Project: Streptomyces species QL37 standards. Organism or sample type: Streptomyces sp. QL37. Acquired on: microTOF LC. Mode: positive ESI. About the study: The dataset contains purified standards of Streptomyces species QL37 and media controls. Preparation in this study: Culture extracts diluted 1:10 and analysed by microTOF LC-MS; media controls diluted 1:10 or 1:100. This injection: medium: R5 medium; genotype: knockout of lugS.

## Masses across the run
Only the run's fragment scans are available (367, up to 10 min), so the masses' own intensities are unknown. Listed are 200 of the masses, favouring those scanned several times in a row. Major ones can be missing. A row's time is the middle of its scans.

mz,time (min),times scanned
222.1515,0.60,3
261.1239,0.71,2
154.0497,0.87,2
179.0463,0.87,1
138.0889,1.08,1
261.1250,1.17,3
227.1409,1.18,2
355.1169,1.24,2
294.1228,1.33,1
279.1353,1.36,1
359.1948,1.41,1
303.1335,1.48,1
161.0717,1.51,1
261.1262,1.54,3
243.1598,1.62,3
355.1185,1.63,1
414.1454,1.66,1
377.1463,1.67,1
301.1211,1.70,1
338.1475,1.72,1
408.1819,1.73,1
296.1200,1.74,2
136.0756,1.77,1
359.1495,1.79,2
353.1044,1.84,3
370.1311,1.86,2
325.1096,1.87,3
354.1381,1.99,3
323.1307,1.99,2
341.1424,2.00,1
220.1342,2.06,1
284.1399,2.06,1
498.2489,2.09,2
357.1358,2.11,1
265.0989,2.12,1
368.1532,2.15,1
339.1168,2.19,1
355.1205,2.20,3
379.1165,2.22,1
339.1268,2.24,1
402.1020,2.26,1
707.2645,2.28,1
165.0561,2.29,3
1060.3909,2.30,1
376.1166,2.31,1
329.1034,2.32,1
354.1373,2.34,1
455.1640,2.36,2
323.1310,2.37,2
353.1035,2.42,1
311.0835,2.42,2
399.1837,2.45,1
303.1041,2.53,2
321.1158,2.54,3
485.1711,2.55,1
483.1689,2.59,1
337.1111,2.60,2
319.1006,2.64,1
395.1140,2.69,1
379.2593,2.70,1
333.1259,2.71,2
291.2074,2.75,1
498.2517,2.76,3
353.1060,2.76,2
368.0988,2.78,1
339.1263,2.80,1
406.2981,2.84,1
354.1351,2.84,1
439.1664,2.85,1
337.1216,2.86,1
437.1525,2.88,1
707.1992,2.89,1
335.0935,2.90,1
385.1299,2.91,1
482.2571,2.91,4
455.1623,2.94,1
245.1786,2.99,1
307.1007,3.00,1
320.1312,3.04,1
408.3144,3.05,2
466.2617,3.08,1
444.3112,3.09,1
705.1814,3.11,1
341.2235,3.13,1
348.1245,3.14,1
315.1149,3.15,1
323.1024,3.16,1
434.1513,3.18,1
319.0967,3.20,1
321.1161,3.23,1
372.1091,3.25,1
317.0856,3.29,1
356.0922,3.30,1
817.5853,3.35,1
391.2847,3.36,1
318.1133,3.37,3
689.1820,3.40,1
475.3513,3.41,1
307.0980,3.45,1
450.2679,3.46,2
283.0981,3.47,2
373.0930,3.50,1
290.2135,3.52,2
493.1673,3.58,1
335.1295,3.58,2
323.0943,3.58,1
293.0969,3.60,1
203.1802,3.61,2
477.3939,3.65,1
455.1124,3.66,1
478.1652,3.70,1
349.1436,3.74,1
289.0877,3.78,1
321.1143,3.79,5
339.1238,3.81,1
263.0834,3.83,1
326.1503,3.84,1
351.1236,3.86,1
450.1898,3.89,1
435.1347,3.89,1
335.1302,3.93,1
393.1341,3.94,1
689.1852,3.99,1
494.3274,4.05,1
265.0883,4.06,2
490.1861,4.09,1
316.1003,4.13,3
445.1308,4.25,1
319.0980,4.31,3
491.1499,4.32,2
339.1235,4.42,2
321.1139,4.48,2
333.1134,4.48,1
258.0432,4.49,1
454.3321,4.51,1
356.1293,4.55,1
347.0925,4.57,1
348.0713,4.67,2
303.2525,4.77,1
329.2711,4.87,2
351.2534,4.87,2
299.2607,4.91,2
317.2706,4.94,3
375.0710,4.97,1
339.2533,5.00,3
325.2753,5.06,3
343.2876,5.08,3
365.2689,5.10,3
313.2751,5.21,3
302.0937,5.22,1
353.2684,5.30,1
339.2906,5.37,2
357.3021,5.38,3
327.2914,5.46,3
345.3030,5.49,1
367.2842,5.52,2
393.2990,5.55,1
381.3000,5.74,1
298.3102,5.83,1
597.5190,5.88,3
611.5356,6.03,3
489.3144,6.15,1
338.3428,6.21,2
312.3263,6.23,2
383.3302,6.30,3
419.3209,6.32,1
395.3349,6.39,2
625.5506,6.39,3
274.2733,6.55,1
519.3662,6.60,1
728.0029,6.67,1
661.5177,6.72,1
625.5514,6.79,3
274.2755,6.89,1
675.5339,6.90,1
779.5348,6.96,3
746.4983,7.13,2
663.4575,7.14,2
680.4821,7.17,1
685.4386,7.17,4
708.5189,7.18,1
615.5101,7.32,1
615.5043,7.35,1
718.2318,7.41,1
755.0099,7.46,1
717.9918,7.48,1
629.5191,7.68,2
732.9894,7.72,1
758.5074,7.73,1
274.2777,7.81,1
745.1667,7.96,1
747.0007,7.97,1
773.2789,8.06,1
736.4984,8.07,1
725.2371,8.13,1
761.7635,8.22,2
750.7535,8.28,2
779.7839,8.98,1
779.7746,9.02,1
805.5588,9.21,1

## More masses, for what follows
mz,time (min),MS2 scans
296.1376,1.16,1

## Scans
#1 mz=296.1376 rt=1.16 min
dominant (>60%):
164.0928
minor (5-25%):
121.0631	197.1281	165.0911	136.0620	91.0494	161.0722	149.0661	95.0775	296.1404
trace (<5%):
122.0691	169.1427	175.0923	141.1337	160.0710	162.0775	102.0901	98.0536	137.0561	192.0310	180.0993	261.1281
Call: [M+H]+ of C12H17N5O4; a weak lead is N6,N6-Dimethyladenosine, CN(C)c1ncnc2c1ncn2C1OC(CO)C(O)C1O or something close to it.
Candidates for C12H17N5O4 [M+H]+, with the chance of each:
  N6,N6-Dimethyladenosine, CN(C)c1ncnc2c1ncn2C1OC(CO)C(O)C1O, p=36%
  n6-ethyladenosine, CCNc1ncnc2c1ncn2C1OC(CO)C(O)C1O, p=4%
  not listed, p=60%
Annotated peaks:
  91.0494 = C2H7N2O2+
  161.0722 = C9H9N2O+
  164.0928 = C7H10N5+
  197.1281 = C10H17N2O2+ loss of C2HN3O2

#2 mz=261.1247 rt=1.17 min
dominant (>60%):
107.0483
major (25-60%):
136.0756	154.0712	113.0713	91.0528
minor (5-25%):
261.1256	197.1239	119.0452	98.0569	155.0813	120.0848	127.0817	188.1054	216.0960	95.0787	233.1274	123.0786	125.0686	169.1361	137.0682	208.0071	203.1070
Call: cyclo(tyrosyl-prolyl), O=C1NC(Cc2ccc(O)cc2)C(=O)N2CCCC12 or a close isomer (C14H16N2O3, [M+H]+). Likely class: Carboxylic acids and derivatives.
Candidates for C14H16N2O3 [M+H]+, with the chance of each:
  cyclo(tyrosyl-prolyl), O=C1NC(Cc2ccc(O)cc2)C(=O)N2CCCC12, p=42%
  not listed, p=58%
Annotated peaks:
  91.0528 = C7H7+
  107.0483 = C7H7O+
  113.0713 = C5H9N2O+
  119.0452 = C3H7N2O3+
  123.0786 = C8H11O+
  136.0756 = C8H10NO+
  155.0813 = C7H11N2O2+
  188.1054 = C12H14NO+ loss of C2H3NO2
  203.1070 = C13H15O2+ loss of CH2N2O
  233.1274 = C13H17N2O2+ loss of CO
  261.1256 = C14H17N2O3+ (precursor)

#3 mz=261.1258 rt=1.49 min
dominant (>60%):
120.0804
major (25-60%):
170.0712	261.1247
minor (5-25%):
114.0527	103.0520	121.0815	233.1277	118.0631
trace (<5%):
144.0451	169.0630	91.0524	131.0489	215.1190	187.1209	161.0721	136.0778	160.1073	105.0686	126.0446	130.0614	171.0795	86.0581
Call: Tentative: cyclo(Phe-4-Hyp) (C14H16N2O3, [M+H]+), O=C1NC(Cc2ccccc2)C(=O)N2CC(O)CC12, or a close isomer.
Annotated peaks:
  103.0520 = C3H7N2O2+
  105.0686 = C8H9+
  120.0804 = C8H10N+
  131.0489 = C9H7O+
  169.0630 = C12H9O+ loss of C2H8N2O2
  233.1277 = C13H17N2O2+ loss of CO
  261.1247 = C14H17N2O3+ (precursor)

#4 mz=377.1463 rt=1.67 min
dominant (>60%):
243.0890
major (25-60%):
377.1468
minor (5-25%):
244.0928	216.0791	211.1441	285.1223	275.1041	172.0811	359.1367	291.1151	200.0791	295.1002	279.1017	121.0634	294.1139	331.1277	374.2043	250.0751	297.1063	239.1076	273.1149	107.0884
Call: [M+H]+ of C17H20N4O6; best candidate, uncertain: Riboflavin, Cc1cc2nc3c(=O)[nH]c(=O)nc-3n(CC(O)C(O)C(O)CO)c2cc1C. Likely class: Pteridines and derivatives.
Candidates for C17H20N4O6 [M+H]+, with the chance of each:
  Riboflavin, Cc1cc2nc3c(=O)[nH]c(=O)nc-3n(CC(O)C(O)C(O)CO)c2cc1C, p=64%
  Cc1cc2nc(-c3nnco3)c(=O)n(CC(O)C(O)C(O)CO)c2cc1C, p=11%
  Cc1cc2nc3[nH]c(=O)n(CC(O)C(O)C(O)CO)c(=O)c3nc2cc1C, p=6%
  Cc1cccc2c1nc1c(=O)n(C)c(=O)nc-1n2CC(O)C(O)C(O)CO, p=4%
  Cc1cc2nc3c(=O)[nH]c(=O)[nH]c3nc2cc1CCC(O)C(O)C(O)CO, p=4%
  not listed, p=11%
Annotated peaks:
  275.1041 = C14H15N2O4+
  295.1002 = C12H15N4O5+ loss of C5H6O
  297.1063 = C13H17N2O6+ loss of C4H4N2
  359.1367 = C17H19N4O5+ loss of H2O
  377.1468 = C17H21N4O6+ (precursor)

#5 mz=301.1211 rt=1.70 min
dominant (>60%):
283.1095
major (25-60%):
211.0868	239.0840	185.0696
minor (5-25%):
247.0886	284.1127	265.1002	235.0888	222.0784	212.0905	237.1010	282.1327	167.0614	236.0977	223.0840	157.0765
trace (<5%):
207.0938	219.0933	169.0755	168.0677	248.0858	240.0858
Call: [M+H]+ of C16H16N2O4; best candidate, uncertain: 3,4,5-trihydroxy-1-(9H-pyrido[3,4-b]indol-1-yl)pentan-1-one, O=C(CC(O)C(O)CO)c1nccc2c1[nH]c1ccccc12.
Candidates for C16H16N2O4 [M+H]+, with the chance of each:
  3,4,5-trihydroxy-1-(9H-pyrido[3,4-b]indol-1-yl)pentan-1-one, O=C(CC(O)C(O)CO)c1nccc2c1[nH]c1ccccc12, p=52%
  not listed, p=48%
Annotated peaks:
  157.0765 = C10H9N2+
  167.0614 = C11H7N2+
  169.0755 = C11H9N2+
  185.0696 = C11H9N2O+
  207.0938 = C14H11N2+ loss of C2H6O4
  211.0868 = C13H11N2O+ loss of C3H6O3
  219.0933 = C15H11N2+
  235.0888 = C15H11N2O+
  237.1010 = C15H13N2O+ loss of CH2O2 + H2O
  239.0840 = C14H11N2O2+ loss of C2H6O2
  247.0886 = C16H11N2O+ loss of 3 H2O
  265.1002 = C16H13N2O2+ loss of 2 H2O
  283.1095 = C16H15N2O3+ loss of H2O

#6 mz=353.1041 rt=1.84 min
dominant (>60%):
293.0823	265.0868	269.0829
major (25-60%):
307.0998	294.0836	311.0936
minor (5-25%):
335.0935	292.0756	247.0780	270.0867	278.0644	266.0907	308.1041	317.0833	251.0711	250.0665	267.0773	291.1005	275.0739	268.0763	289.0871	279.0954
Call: [M+H]+ of C20H16O6; a weak lead is COc1cccc2c1C(=O)c1c(O)cc3c(c1C2=O)C(=O)CC(C)(O)C3 or something close to it.
Candidates for C20H16O6 [M+H]+, with the chance of each:
  COc1cccc2c1C(=O)c1c(O)cc3c(c1C2=O)C(=O)CC(C)(O)C3, p=10%
  not listed, p=90%
Annotated peaks:
  247.0780 = C17H11O2+
  251.0711 = C16H11O3+
  265.0868 = C17H13O3+ loss of C3H4O3
  269.0829 = C16H13O4+ loss of C4H4O2
  289.0871 = C19H13O3+ loss of CH2O2 + H2O
  291.1005 = C19H15O3+ loss of CH2O3
  293.0823 = C18H13O4+ loss of C2H4O2
  307.0998 = C19H15O4+ loss of CH2O2
  311.0936 = C18H15O5+ loss of C2H2O
  317.0833 = C20H13O4+ loss of 2 H2O
  335.0935 = C20H15O5+ loss of H2O

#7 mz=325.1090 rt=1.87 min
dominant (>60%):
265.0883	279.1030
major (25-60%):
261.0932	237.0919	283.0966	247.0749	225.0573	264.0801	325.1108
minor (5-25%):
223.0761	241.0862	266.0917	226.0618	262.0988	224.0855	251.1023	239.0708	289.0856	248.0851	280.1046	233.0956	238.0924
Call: C19H17O5+; most likely C19H16O5 as [M+H]+. No structure assigned.
Annotated peaks:
  223.0761 = C15H11O2+
  233.0956 = C17H13O+ loss of C2H4O4
  237.0919 = C16H13O2+ loss of C3H4O3
  239.0708 = C15H11O3+ loss of C4H6O2
  241.0862 = C15H13O3+ loss of C4H4O2
  247.0749 = C17H11O2+ loss of C2H6O3
  261.0932 = C18H13O2+ loss of CH2O2 + H2O
  265.0883 = C17H13O3+ loss of C2H4O2
  279.1030 = C18H15O3+ loss of CH2O2
  283.0966 = C17H15O4+ loss of C2H2O
  289.0856 = C19H13O3+ loss of 2 H2O
  325.1108 = C19H17O5+ (precursor)

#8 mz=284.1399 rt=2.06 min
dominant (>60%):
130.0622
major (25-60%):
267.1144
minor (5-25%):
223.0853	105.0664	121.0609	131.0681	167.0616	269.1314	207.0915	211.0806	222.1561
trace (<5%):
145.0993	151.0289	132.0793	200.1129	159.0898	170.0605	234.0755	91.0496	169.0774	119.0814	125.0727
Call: [M+H]+ of C16H17N3O2; a weak lead is cyclo(L-Trp-L-Pro), O=C1NC(Cc2c[nH]c3ccccc23)C(=O)N2CCCC12 or something close to it.
Annotated peaks:
  91.0496 = C2H7N2O2+
  105.0664 = C3H9N2O2+
  130.0622 = C4H8N3O2+
  132.0793 = C9H10N+
  145.0993 = C11H13+
  159.0898 = C10H11N2+
  167.0616 = C11H7N2+
  170.0605 = C11H8NO+
  207.0915 = C14H11N2+ loss of C2H7NO2
  223.0853 = C14H11N2O+ loss of C2H7NO
  267.1144 = C16H15N2O2+ loss of NH3

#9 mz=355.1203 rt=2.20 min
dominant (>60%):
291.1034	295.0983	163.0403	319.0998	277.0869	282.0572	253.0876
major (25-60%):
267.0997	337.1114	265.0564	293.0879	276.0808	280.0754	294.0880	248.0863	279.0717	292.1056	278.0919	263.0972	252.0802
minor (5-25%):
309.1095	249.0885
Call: C20H19O6+; most likely C20H18O6 as [M+H]+. No structure assigned.
Annotated peaks:
  163.0403 = C9H7O3+
  249.0885 = C17H13O2+
  253.0876 = C16H13O3+
  267.0997 = C17H15O3+ loss of C3H4O3
  277.0869 = C18H13O3+ loss of C2H6O3
  291.1034 = C19H15O3+ loss of CH2O2 + H2O
  295.0983 = C18H15O4+ loss of C2H4O2
  309.1095 = C19H17O4+ loss of CH2O2
  319.0998 = C20H15O4+ loss of 2 H2O

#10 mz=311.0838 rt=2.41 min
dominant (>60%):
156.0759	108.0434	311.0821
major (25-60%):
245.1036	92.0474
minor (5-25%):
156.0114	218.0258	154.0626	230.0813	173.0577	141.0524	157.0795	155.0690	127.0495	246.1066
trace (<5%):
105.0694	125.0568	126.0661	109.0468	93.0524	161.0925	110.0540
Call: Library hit: Sulfadimethoxine; C12H14N4O4S; [M+H]+; O(C)c1nc(NS(=O)(=O)c2ccc(N)cc2)cc(OC)n1. Ambiguous: Sulfadoxine (COc1ncnc(NS(=O)(=O)c2ccc(N)cc2)c1OC) fits too.
Annotated peaks:
  108.0434 = C6H6NO+
  125.0568 = C2H9N2O4+
  126.0661 = C5H8N3O+
  127.0495 = C5H7N2O2+
  156.0114 = C6H6NO2S+
  156.0759 = C6H10N3O2+
  218.0258 = C11H8NO2S+ loss of CH7N3O2
  245.1036 = C12H13N4O2+ loss of H2O2S
  311.0821 = C12H15N4O4S+ (precursor)

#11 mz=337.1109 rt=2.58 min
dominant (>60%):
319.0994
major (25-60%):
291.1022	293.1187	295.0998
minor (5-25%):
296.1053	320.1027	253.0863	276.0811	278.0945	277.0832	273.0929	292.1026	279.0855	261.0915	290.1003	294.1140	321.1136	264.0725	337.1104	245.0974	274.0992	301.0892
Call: [M+H]+ of C20H16O5, probably COc1cccc2c1C(=O)c1ccc3c(c1C2=O)C(=O)CC(C)(O)C3.
Candidates for C20H16O5 [M+H]+, with the chance of each:
  COc1cccc2c1C(=O)c1ccc3c(c1C2=O)C(=O)CC(C)(O)C3, p=83%
  not listed, p=17%
Annotated peaks:
  245.0974 = C18H13O+ loss of C2H4O4
  253.0863 = C16H13O3+ loss of C4H4O2
  261.0915 = C18H13O2+ loss of C2H4O3
  273.0929 = C19H13O2+ loss of CH2O2 + H2O
  277.0832 = C18H13O3+ loss of C2H4O2
  291.1022 = C19H15O3+ loss of CH2O2
  293.1187 = C19H17O3+ loss of CO2
  295.0998 = C18H15O4+ loss of C2H2O
  301.0892 = C20H13O3+ loss of 2 H2O
  319.0994 = C20H15O4+ loss of H2O
  337.1104 = C20H17O5+ (precursor)

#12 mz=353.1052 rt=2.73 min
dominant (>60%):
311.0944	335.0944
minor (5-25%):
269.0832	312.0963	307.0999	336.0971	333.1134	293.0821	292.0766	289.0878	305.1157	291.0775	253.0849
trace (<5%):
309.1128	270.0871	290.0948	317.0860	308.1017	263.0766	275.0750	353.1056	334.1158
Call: [M+H]+ of C20H16O6. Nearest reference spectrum 3,6-dihydroxy-8-methoxy-3-methyl-2,4-dihydrobenzo[a]anthracene-1,7,12-trione, COc1cccc2c1C(=O)c1c(O)cc3c(c1C2=O)C(=O)CC(C)(O)C3; the fit is partial, so an isomer is as likely.
Annotated peaks:
  269.0832 = C16H13O4+ loss of C4H4O2
  289.0878 = C19H13O3+ loss of CH2O2 + H2O
  293.0821 = C18H13O4+ loss of C2H4O2
  307.0999 = C19H15O4+ loss of CH2O2
  311.0944 = C18H15O5+ loss of C2H2O
  335.0944 = C20H15O5+ loss of H2O
  353.1056 = C20H17O6+ (precursor)

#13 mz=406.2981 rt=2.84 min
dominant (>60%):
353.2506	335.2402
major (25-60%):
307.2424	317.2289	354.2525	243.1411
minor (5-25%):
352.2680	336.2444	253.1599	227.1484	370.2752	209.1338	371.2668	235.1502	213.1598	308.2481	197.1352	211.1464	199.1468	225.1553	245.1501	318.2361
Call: [M+H]+ of C24H39NO4; best candidate, uncertain: CC(CCC(N)=O)C1CCC2C3C(O)CC4CC(O)CCC4(C)C3CC(=O)C12C. Likely class: Steroids and steroid derivatives.
Candidates for C24H39NO4 [M+H]+, with the chance of each:
  CC(CCC(N)=O)C1CCC2C3C(O)CC4CC(O)CCC4(C)C3CC(=O)C12C, p=52%
  not listed, p=48%
Annotated peaks:
  199.1468 = C15H19+
  209.1338 = C16H17+
  211.1464 = C16H19+
  307.2424 = C23H31+
  317.2289 = C24H29+
  335.2402 = C24H31O+
  353.2506 = C24H33O2+ loss of 2 H2O + NH3
  370.2752 = C24H36NO2+ loss of 2 H2O

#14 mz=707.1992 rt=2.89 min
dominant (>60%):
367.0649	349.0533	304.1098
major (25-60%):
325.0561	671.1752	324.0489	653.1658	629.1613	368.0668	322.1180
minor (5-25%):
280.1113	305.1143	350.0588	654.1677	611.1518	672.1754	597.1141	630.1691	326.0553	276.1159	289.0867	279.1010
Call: [M+H]+ of C40H34O10S; best candidate, uncertain: Thioangucycline C, COc1cccc2c1C(=O)c1c(Sc3cc4c(c5c3C(O)c3c(OC)cccc3C5O)C(=O)CC(C)(O)C4)cc3c(c1C2=O)C(=O)CC(C)(O)C3.
Candidates for C40H34O10S [M+H]+, with the chance of each:
  Thioangucycline C, COc1cccc2c1C(=O)c1c(Sc3cc4c(c5c3C(O)c3c(OC)cccc3C5O)C(=O)CC(C)(O)C4)cc3c(c1C2=O)C(=O)CC(C)(O)C3, p=57%
  not listed, p=43%
Annotated peaks:
  279.1010 = C18H15O3+
  597.1141 = C33H25O9S+
  611.1518 = C38H27O6S+
  629.1613 = C38H29O7S+ loss of C2H6O3
  653.1658 = C40H29O7S+ loss of 3 H2O
  671.1752 = C40H31O8S+ loss of 2 H2O

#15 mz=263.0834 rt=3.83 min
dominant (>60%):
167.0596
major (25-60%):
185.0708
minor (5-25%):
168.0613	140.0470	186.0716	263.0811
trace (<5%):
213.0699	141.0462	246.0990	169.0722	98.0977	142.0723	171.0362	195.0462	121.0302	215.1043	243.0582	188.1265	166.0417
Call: [M+H]+ of C16H10N2O2; best candidate, uncertain: furan-2-yl(9H-pyrido[3,4-b]indol-1-yl)methanone, O=C(c1ccco1)c1nccc2c1[nH]c1ccccc12.
Candidates for C16H10N2O2 [M+H]+, with the chance of each:
  furan-2-yl(9H-pyrido[3,4-b]indol-1-yl)methanone, O=C(c1ccco1)c1nccc2c1[nH]c1ccccc12, p=65%
  furan-2-yl(pyrrolo[1,2-a]quinoxalin-4-yl)methanone, O=C(c1ccco1)c1nc2ccccc2n2cccc12, p=3%
  not listed, p=32%
Annotated peaks:
  167.0596 = C11H7N2+ loss of C5H4O2
  263.0811 = C16H11N2O2+ (precursor)

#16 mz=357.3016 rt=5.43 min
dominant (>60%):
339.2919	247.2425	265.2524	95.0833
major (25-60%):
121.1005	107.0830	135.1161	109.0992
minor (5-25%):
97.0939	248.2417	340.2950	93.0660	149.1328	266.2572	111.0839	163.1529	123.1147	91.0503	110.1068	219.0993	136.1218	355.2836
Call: C21H41O4+; most likely C21H40O4 as [M+H]+. No structure assigned.
Annotated peaks:
  121.1005 = C9H13+
  135.1161 = C10H15+
  149.1328 = C11H17+
  247.2425 = C18H31+
  265.2524 = C18H33O+ loss of C3H8O3
  339.2919 = C21H39O3+ loss of H2O

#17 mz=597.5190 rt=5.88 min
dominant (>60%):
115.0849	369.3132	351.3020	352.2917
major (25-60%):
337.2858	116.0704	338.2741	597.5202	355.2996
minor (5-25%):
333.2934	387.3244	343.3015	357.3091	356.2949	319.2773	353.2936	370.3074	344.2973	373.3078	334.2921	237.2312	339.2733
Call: C35H69N2O5+; most likely C35H68N2O5 as [M+H]+. No structure assigned.
Candidates for C35H68N2O5 [M+H]+, with the chance of each:
  CCCCCCCCCCCCCC(=O)OC(CCCCCCCCCCCCC)CC(=O)NC(CCCN)C(=O)O (in silico), p=12%
  not listed, p=88%
Annotated peaks:
  115.0849 = C5H11N2O+
  116.0704 = C5H10NO2+
  237.2312 = C15H29N2+
  319.2773 = C20H35N2O+
  334.2921 = C18H40NO4+
  337.2858 = C20H37N2O2+
  351.3020 = C21H39N2O2+
  355.2996 = C20H39N2O3+
  357.3091 = C20H41N2O3+
  369.3132 = C21H41N2O3+
  373.3078 = C20H41N2O4+
  387.3244 = C21H43N2O4+
  597.5202 = C35H69N2O5+ (precursor)

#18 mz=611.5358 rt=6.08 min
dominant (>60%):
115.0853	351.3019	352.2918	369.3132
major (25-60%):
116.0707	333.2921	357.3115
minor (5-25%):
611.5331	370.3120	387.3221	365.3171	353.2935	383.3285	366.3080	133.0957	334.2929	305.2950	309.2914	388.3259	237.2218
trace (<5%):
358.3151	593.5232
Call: C36H71N2O5+; most likely C36H70N2O5 as [M+H]+. No structure assigned.
Candidates for C36H70N2O5 [M+H]+, with the chance of each:
  CCCCCCCCCCCCCC(CC(=O)NC(CCCN)C(=O)O)OC(=O)CCCCCCCCCCCC(C)C (in silico), p=8%
  CCCCCCCCCCCCCCC(=O)OC(CCCCCCCCCCCCC)CC(=O)NC(CCCN)C(=O)O (in silico), p=3%
  CC(C)CCCCCCCCCCCC(=O)OC(CCCCCCCCCCC(C)C)CC(=O)NC(CCCN)C(=O)O (in silico), p=3%
  not listed, p=86%
Annotated peaks:
  115.0853 = C5H11N2O+
  116.0707 = C5H10NO2+
  133.0957 = C5H13N2O2+
  237.2218 = C16H29O+
  305.2950 = C20H37N2+
  309.2914 = C19H37N2O+
  333.2921 = C21H37N2O+
  351.3019 = C21H39N2O2+
  357.3115 = C20H41N2O3+
  365.3171 = C22H41N2O2+
  369.3132 = C21H41N2O3+
  383.3285 = C22H43N2O3+
  387.3221 = C21H43N2O4+
  593.5232 = C36H69N2O4+ loss of H2O
  611.5331 = C36H71N2O5+ (precursor)

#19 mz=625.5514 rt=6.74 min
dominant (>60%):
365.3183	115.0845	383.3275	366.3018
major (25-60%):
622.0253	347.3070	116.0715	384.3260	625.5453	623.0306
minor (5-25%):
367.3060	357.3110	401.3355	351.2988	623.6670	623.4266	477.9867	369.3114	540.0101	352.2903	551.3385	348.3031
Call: C37H73N2O5+; most likely C37H72N2O5 as [M+H]+. No structure assigned.
Candidates for C37H72N2O5 [M+H]+, with the chance of each:
  Ornithine-containing lipid, CC(C)CCCCCCCCCCCC(=O)OC(CCCCCCCCCCCC(C)C)CC(=O)NC(CCCN)C(=O)O, p=19%
  not listed, p=81%
Annotated peaks:
  116.0715 = C5H10NO2+
  351.2988 = C21H39N2O2+
  357.3110 = C20H41N2O3+
  365.3183 = C22H41N2O2+
  366.3018 = C22H40NO3+
  369.3114 = C21H41N2O3+
  383.3275 = C22H43N2O3+
  401.3355 = C22H45N2O4+
  625.5453 = C37H73N2O5+ (precursor)

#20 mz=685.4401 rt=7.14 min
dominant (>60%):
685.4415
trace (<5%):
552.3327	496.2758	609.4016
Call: [M+Na]+ of C42H63O4P, probably Tris(2,4-di-tert-butylphenyl)phosphate, CC(C)(C)c1ccc(OP(=O)(Oc2ccc(C(C)(C)C)cc2C(C)(C)C)Oc2ccc(C(C)(C)C)cc2C(C)(C)C)c(C(C)(C)C)c1. Likely class: Organic phosphoric acids and derivatives. Another ion of the same compound would help confirm this.

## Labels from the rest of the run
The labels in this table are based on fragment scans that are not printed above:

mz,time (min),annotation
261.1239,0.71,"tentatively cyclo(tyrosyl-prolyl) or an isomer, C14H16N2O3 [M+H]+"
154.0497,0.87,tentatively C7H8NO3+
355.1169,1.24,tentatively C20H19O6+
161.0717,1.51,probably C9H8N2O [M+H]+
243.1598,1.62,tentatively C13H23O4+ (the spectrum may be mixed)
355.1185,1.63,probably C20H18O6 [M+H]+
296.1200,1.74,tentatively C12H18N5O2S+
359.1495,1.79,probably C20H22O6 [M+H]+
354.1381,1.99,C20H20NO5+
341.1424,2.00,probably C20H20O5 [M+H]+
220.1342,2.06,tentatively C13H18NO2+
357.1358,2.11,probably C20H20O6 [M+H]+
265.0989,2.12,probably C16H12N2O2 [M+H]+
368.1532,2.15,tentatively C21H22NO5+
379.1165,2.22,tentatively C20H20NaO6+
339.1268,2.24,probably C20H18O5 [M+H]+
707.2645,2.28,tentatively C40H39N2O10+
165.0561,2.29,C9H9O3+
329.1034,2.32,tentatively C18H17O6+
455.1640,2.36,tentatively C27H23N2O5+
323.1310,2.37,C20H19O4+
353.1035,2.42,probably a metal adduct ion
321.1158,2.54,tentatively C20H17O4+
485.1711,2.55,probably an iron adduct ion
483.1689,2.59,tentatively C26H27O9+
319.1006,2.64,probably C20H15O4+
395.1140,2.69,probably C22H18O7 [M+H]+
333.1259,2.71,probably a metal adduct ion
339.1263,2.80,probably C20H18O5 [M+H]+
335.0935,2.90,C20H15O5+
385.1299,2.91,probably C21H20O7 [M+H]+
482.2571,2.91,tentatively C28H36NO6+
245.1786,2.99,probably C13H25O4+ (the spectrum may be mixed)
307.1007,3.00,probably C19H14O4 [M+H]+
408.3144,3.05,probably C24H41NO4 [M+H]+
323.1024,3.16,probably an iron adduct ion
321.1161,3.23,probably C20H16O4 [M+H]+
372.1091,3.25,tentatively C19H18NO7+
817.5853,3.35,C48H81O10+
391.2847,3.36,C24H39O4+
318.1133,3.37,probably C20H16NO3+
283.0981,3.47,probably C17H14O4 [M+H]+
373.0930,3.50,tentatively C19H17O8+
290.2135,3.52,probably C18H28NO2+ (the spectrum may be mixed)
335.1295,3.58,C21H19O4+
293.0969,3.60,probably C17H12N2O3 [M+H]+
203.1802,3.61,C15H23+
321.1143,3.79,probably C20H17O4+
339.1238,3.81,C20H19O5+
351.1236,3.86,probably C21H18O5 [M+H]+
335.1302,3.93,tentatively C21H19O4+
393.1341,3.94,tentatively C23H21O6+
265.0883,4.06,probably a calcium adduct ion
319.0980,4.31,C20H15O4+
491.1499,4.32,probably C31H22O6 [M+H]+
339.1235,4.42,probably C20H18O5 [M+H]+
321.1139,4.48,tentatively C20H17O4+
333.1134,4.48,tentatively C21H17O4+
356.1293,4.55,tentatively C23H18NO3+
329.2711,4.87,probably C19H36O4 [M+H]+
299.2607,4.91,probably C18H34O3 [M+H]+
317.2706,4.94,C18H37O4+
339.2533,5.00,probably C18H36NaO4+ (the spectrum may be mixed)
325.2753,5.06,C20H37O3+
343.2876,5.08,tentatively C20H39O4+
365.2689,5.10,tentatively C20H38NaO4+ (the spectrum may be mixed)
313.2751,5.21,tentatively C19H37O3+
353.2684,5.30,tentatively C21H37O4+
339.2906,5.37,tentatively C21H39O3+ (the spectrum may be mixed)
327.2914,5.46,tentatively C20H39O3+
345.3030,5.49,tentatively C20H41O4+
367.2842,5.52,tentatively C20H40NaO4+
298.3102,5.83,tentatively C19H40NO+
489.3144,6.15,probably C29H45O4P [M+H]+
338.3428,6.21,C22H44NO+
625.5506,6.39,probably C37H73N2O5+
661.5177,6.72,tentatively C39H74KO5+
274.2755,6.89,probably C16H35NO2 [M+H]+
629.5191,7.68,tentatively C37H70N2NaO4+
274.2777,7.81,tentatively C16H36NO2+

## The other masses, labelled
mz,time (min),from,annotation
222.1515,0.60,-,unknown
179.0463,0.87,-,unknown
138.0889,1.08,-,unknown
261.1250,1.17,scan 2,"cyclo(tyrosyl-prolyl) or an isomer, C14H16N2O3 [M+H]+"
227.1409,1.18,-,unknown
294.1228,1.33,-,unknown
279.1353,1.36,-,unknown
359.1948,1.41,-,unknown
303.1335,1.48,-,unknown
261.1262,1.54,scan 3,"tentatively cyclo(Phe-4-Hyp) or an isomer, C14H16N2O3 [M+H]+"
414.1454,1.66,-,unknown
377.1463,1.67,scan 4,"tentatively Riboflavin, C17H20N4O6 [M+H]+"
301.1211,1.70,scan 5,"tentatively 3,4,5-trihydroxy-1-(9H-pyrido[3,4-b]indol-1-yl)pentan-1-one, C16H16N2O4 [M+H]+"
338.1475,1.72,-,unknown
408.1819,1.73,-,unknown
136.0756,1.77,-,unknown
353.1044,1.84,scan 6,"tentatively COc1cccc2c1C(=O)c1c(O)cc3c(c1C2=O)C(=O)CC(C)(O)C3 or an isomer, C20H16O6 [M+H]+"
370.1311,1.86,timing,probably [M+NH4]+ of the molecule that gives 353.1044 (C20H16O6)
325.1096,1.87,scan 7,probably C19H16O5 [M+H]+
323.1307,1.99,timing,probably [M+H-H2O]+ of the molecule that gives 341.1424 (C20H20O5)
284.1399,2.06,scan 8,"tentatively cyclo(L-Trp-L-Pro) or an isomer, C16H17N3O2 [M+H]+"
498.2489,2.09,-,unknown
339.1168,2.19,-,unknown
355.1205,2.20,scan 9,probably C20H18O6 [M+H]+
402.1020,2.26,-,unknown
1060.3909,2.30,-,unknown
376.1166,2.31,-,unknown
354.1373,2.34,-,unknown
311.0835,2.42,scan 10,"putatively Sulfadimethoxine or an isomer, C12H14N4O4S [M+H]+, often an added standard"
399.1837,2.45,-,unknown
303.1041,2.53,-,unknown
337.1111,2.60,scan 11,"likely COc1cccc2c1C(=O)c1ccc3c(c1C2=O)C(=O)CC(C)(O)C3, C20H16O5 [M+H]+"
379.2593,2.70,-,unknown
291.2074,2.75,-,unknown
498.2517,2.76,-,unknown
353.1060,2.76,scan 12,"tentatively 3,6-dihydroxy-8-methoxy-3-methyl-2,4-dihydrobenzo[a]anthracene-1,7,12-trione or an isomer, C20H16O6 [M+H]+"
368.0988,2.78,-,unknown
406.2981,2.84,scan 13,"tentatively CC(CCC(N)=O)C1CCC2C3C(O)CC4CC(O)CCC4(C)C3CC(=O)C12C, C24H39NO4 [M+H]+"
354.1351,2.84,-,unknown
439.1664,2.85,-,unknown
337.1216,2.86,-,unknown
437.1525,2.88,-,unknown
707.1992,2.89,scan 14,"tentatively Thioangucycline C, C40H34O10S [M+H]+"
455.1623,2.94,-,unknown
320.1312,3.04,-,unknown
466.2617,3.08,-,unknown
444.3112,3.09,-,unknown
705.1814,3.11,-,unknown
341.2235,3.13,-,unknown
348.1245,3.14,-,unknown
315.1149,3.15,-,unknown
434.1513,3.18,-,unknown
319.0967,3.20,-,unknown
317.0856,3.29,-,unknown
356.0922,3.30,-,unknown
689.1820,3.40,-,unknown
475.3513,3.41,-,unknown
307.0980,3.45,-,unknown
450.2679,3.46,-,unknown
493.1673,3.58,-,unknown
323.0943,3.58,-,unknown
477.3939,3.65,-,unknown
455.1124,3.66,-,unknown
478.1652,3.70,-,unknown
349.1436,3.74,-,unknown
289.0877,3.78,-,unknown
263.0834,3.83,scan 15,"tentatively furan-2-yl(9H-pyrido[3,4-b]indol-1-yl)methanone, C16H10N2O2 [M+H]+"
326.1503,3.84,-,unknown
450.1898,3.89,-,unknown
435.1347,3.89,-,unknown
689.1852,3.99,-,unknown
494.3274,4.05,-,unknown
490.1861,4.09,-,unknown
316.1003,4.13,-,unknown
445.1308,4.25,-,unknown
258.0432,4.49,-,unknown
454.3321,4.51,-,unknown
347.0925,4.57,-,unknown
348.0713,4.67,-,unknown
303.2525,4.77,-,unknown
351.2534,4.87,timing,probably [M+Na]+ of the molecule that gives 329.2711 (C19H36O4)
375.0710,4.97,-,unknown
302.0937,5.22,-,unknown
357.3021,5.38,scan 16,probably C21H40O4 [M+H]+
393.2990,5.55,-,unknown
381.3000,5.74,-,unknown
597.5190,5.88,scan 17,probably C35H68N2O5 [M+H]+
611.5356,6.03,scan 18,probably C36H70N2O5 [M+H]+
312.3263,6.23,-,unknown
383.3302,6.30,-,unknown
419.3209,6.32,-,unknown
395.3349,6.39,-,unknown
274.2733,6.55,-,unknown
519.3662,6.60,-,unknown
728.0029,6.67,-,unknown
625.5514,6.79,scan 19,probably C37H72N2O5 [M+H]+
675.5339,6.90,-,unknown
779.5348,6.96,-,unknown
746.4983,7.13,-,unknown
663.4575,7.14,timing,"probably [M+H]+ of the molecule that gives 685.4386 (likely Tris(2,4-di-tert-butylphenyl)phosphate), usually a lab contaminant"
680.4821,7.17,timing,"probably [M+NH4]+ of the molecule that gives 685.4386 (likely Tris(2,4-di-tert-butylphenyl)phosphate), usually a lab contaminant"
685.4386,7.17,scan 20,"likely Tris(2,4-di-tert-butylphenyl)phosphate, C42H63O4P [M+Na]+, usually a lab contaminant"
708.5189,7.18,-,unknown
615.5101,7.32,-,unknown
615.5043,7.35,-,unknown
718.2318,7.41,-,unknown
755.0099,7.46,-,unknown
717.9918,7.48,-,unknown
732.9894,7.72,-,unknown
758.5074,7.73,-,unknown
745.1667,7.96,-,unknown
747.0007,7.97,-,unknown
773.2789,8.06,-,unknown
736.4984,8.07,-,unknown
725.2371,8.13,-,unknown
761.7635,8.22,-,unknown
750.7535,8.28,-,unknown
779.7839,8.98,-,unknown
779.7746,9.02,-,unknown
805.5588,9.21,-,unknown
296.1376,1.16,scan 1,"tentatively N6,N6-Dimethyladenosine or an isomer, C12H17N5O4 [M+H]+"

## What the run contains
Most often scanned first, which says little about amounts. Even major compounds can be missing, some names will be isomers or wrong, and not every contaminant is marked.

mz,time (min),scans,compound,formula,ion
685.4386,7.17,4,"likely Tris(2,4-di-tert-butylphenyl)phosphate, usually a lab contaminant",C42H63O4P,[M+Na]+
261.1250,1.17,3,cyclo(tyrosyl-prolyl) or an isomer,C14H16N2O3,[M+H]+
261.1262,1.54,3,tentatively cyclo(Phe-4-Hyp) or an isomer,C14H16N2O3,[M+H]+
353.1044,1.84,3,tentatively COc1cccc2c1C(=O)c1c(O)cc3c(c1C2=O)C(=O)CC(C)(O)C3 or an isomer,C20H16O6,[M+H]+
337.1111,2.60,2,likely COc1cccc2c1C(=O)c1ccc3c(c1C2=O)C(=O)CC(C)(O)C3,C20H16O5,[M+H]+
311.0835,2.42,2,"putatively Sulfadimethoxine or an isomer, often an added standard",C12H14N4O4S,[M+H]+
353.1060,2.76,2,"tentatively 3,6-dihydroxy-8-methoxy-3-methyl-2,4-dihydrobenzo[a]anthracene-1,7,12-trione or an isomer",C20H16O6,[M+H]+
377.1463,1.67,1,tentatively Riboflavin,C17H20N4O6,[M+H]+
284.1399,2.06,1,tentatively cyclo(L-Trp-L-Pro) or an isomer,C16H17N3O2,[M+H]+
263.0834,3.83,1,"tentatively furan-2-yl(9H-pyrido[3,4-b]indol-1-yl)methanone",C16H10N2O2,[M+H]+
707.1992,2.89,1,tentatively Thioangucycline C,C40H34O10S,[M+H]+
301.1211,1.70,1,"tentatively 3,4,5-trihydroxy-1-(9H-pyrido[3,4-b]indol-1-yl)pentan-1-one",C16H16N2O4,[M+H]+
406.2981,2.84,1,tentatively CC(CCC(N)=O)C1CCC2C3C(O)CC4CC(O)CCC4(C)C3CC(=O)C12C,C24H39NO4,[M+H]+
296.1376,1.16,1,"tentatively N6,N6-Dimethyladenosine or an isomer",C12H17N5O4,[M+H]+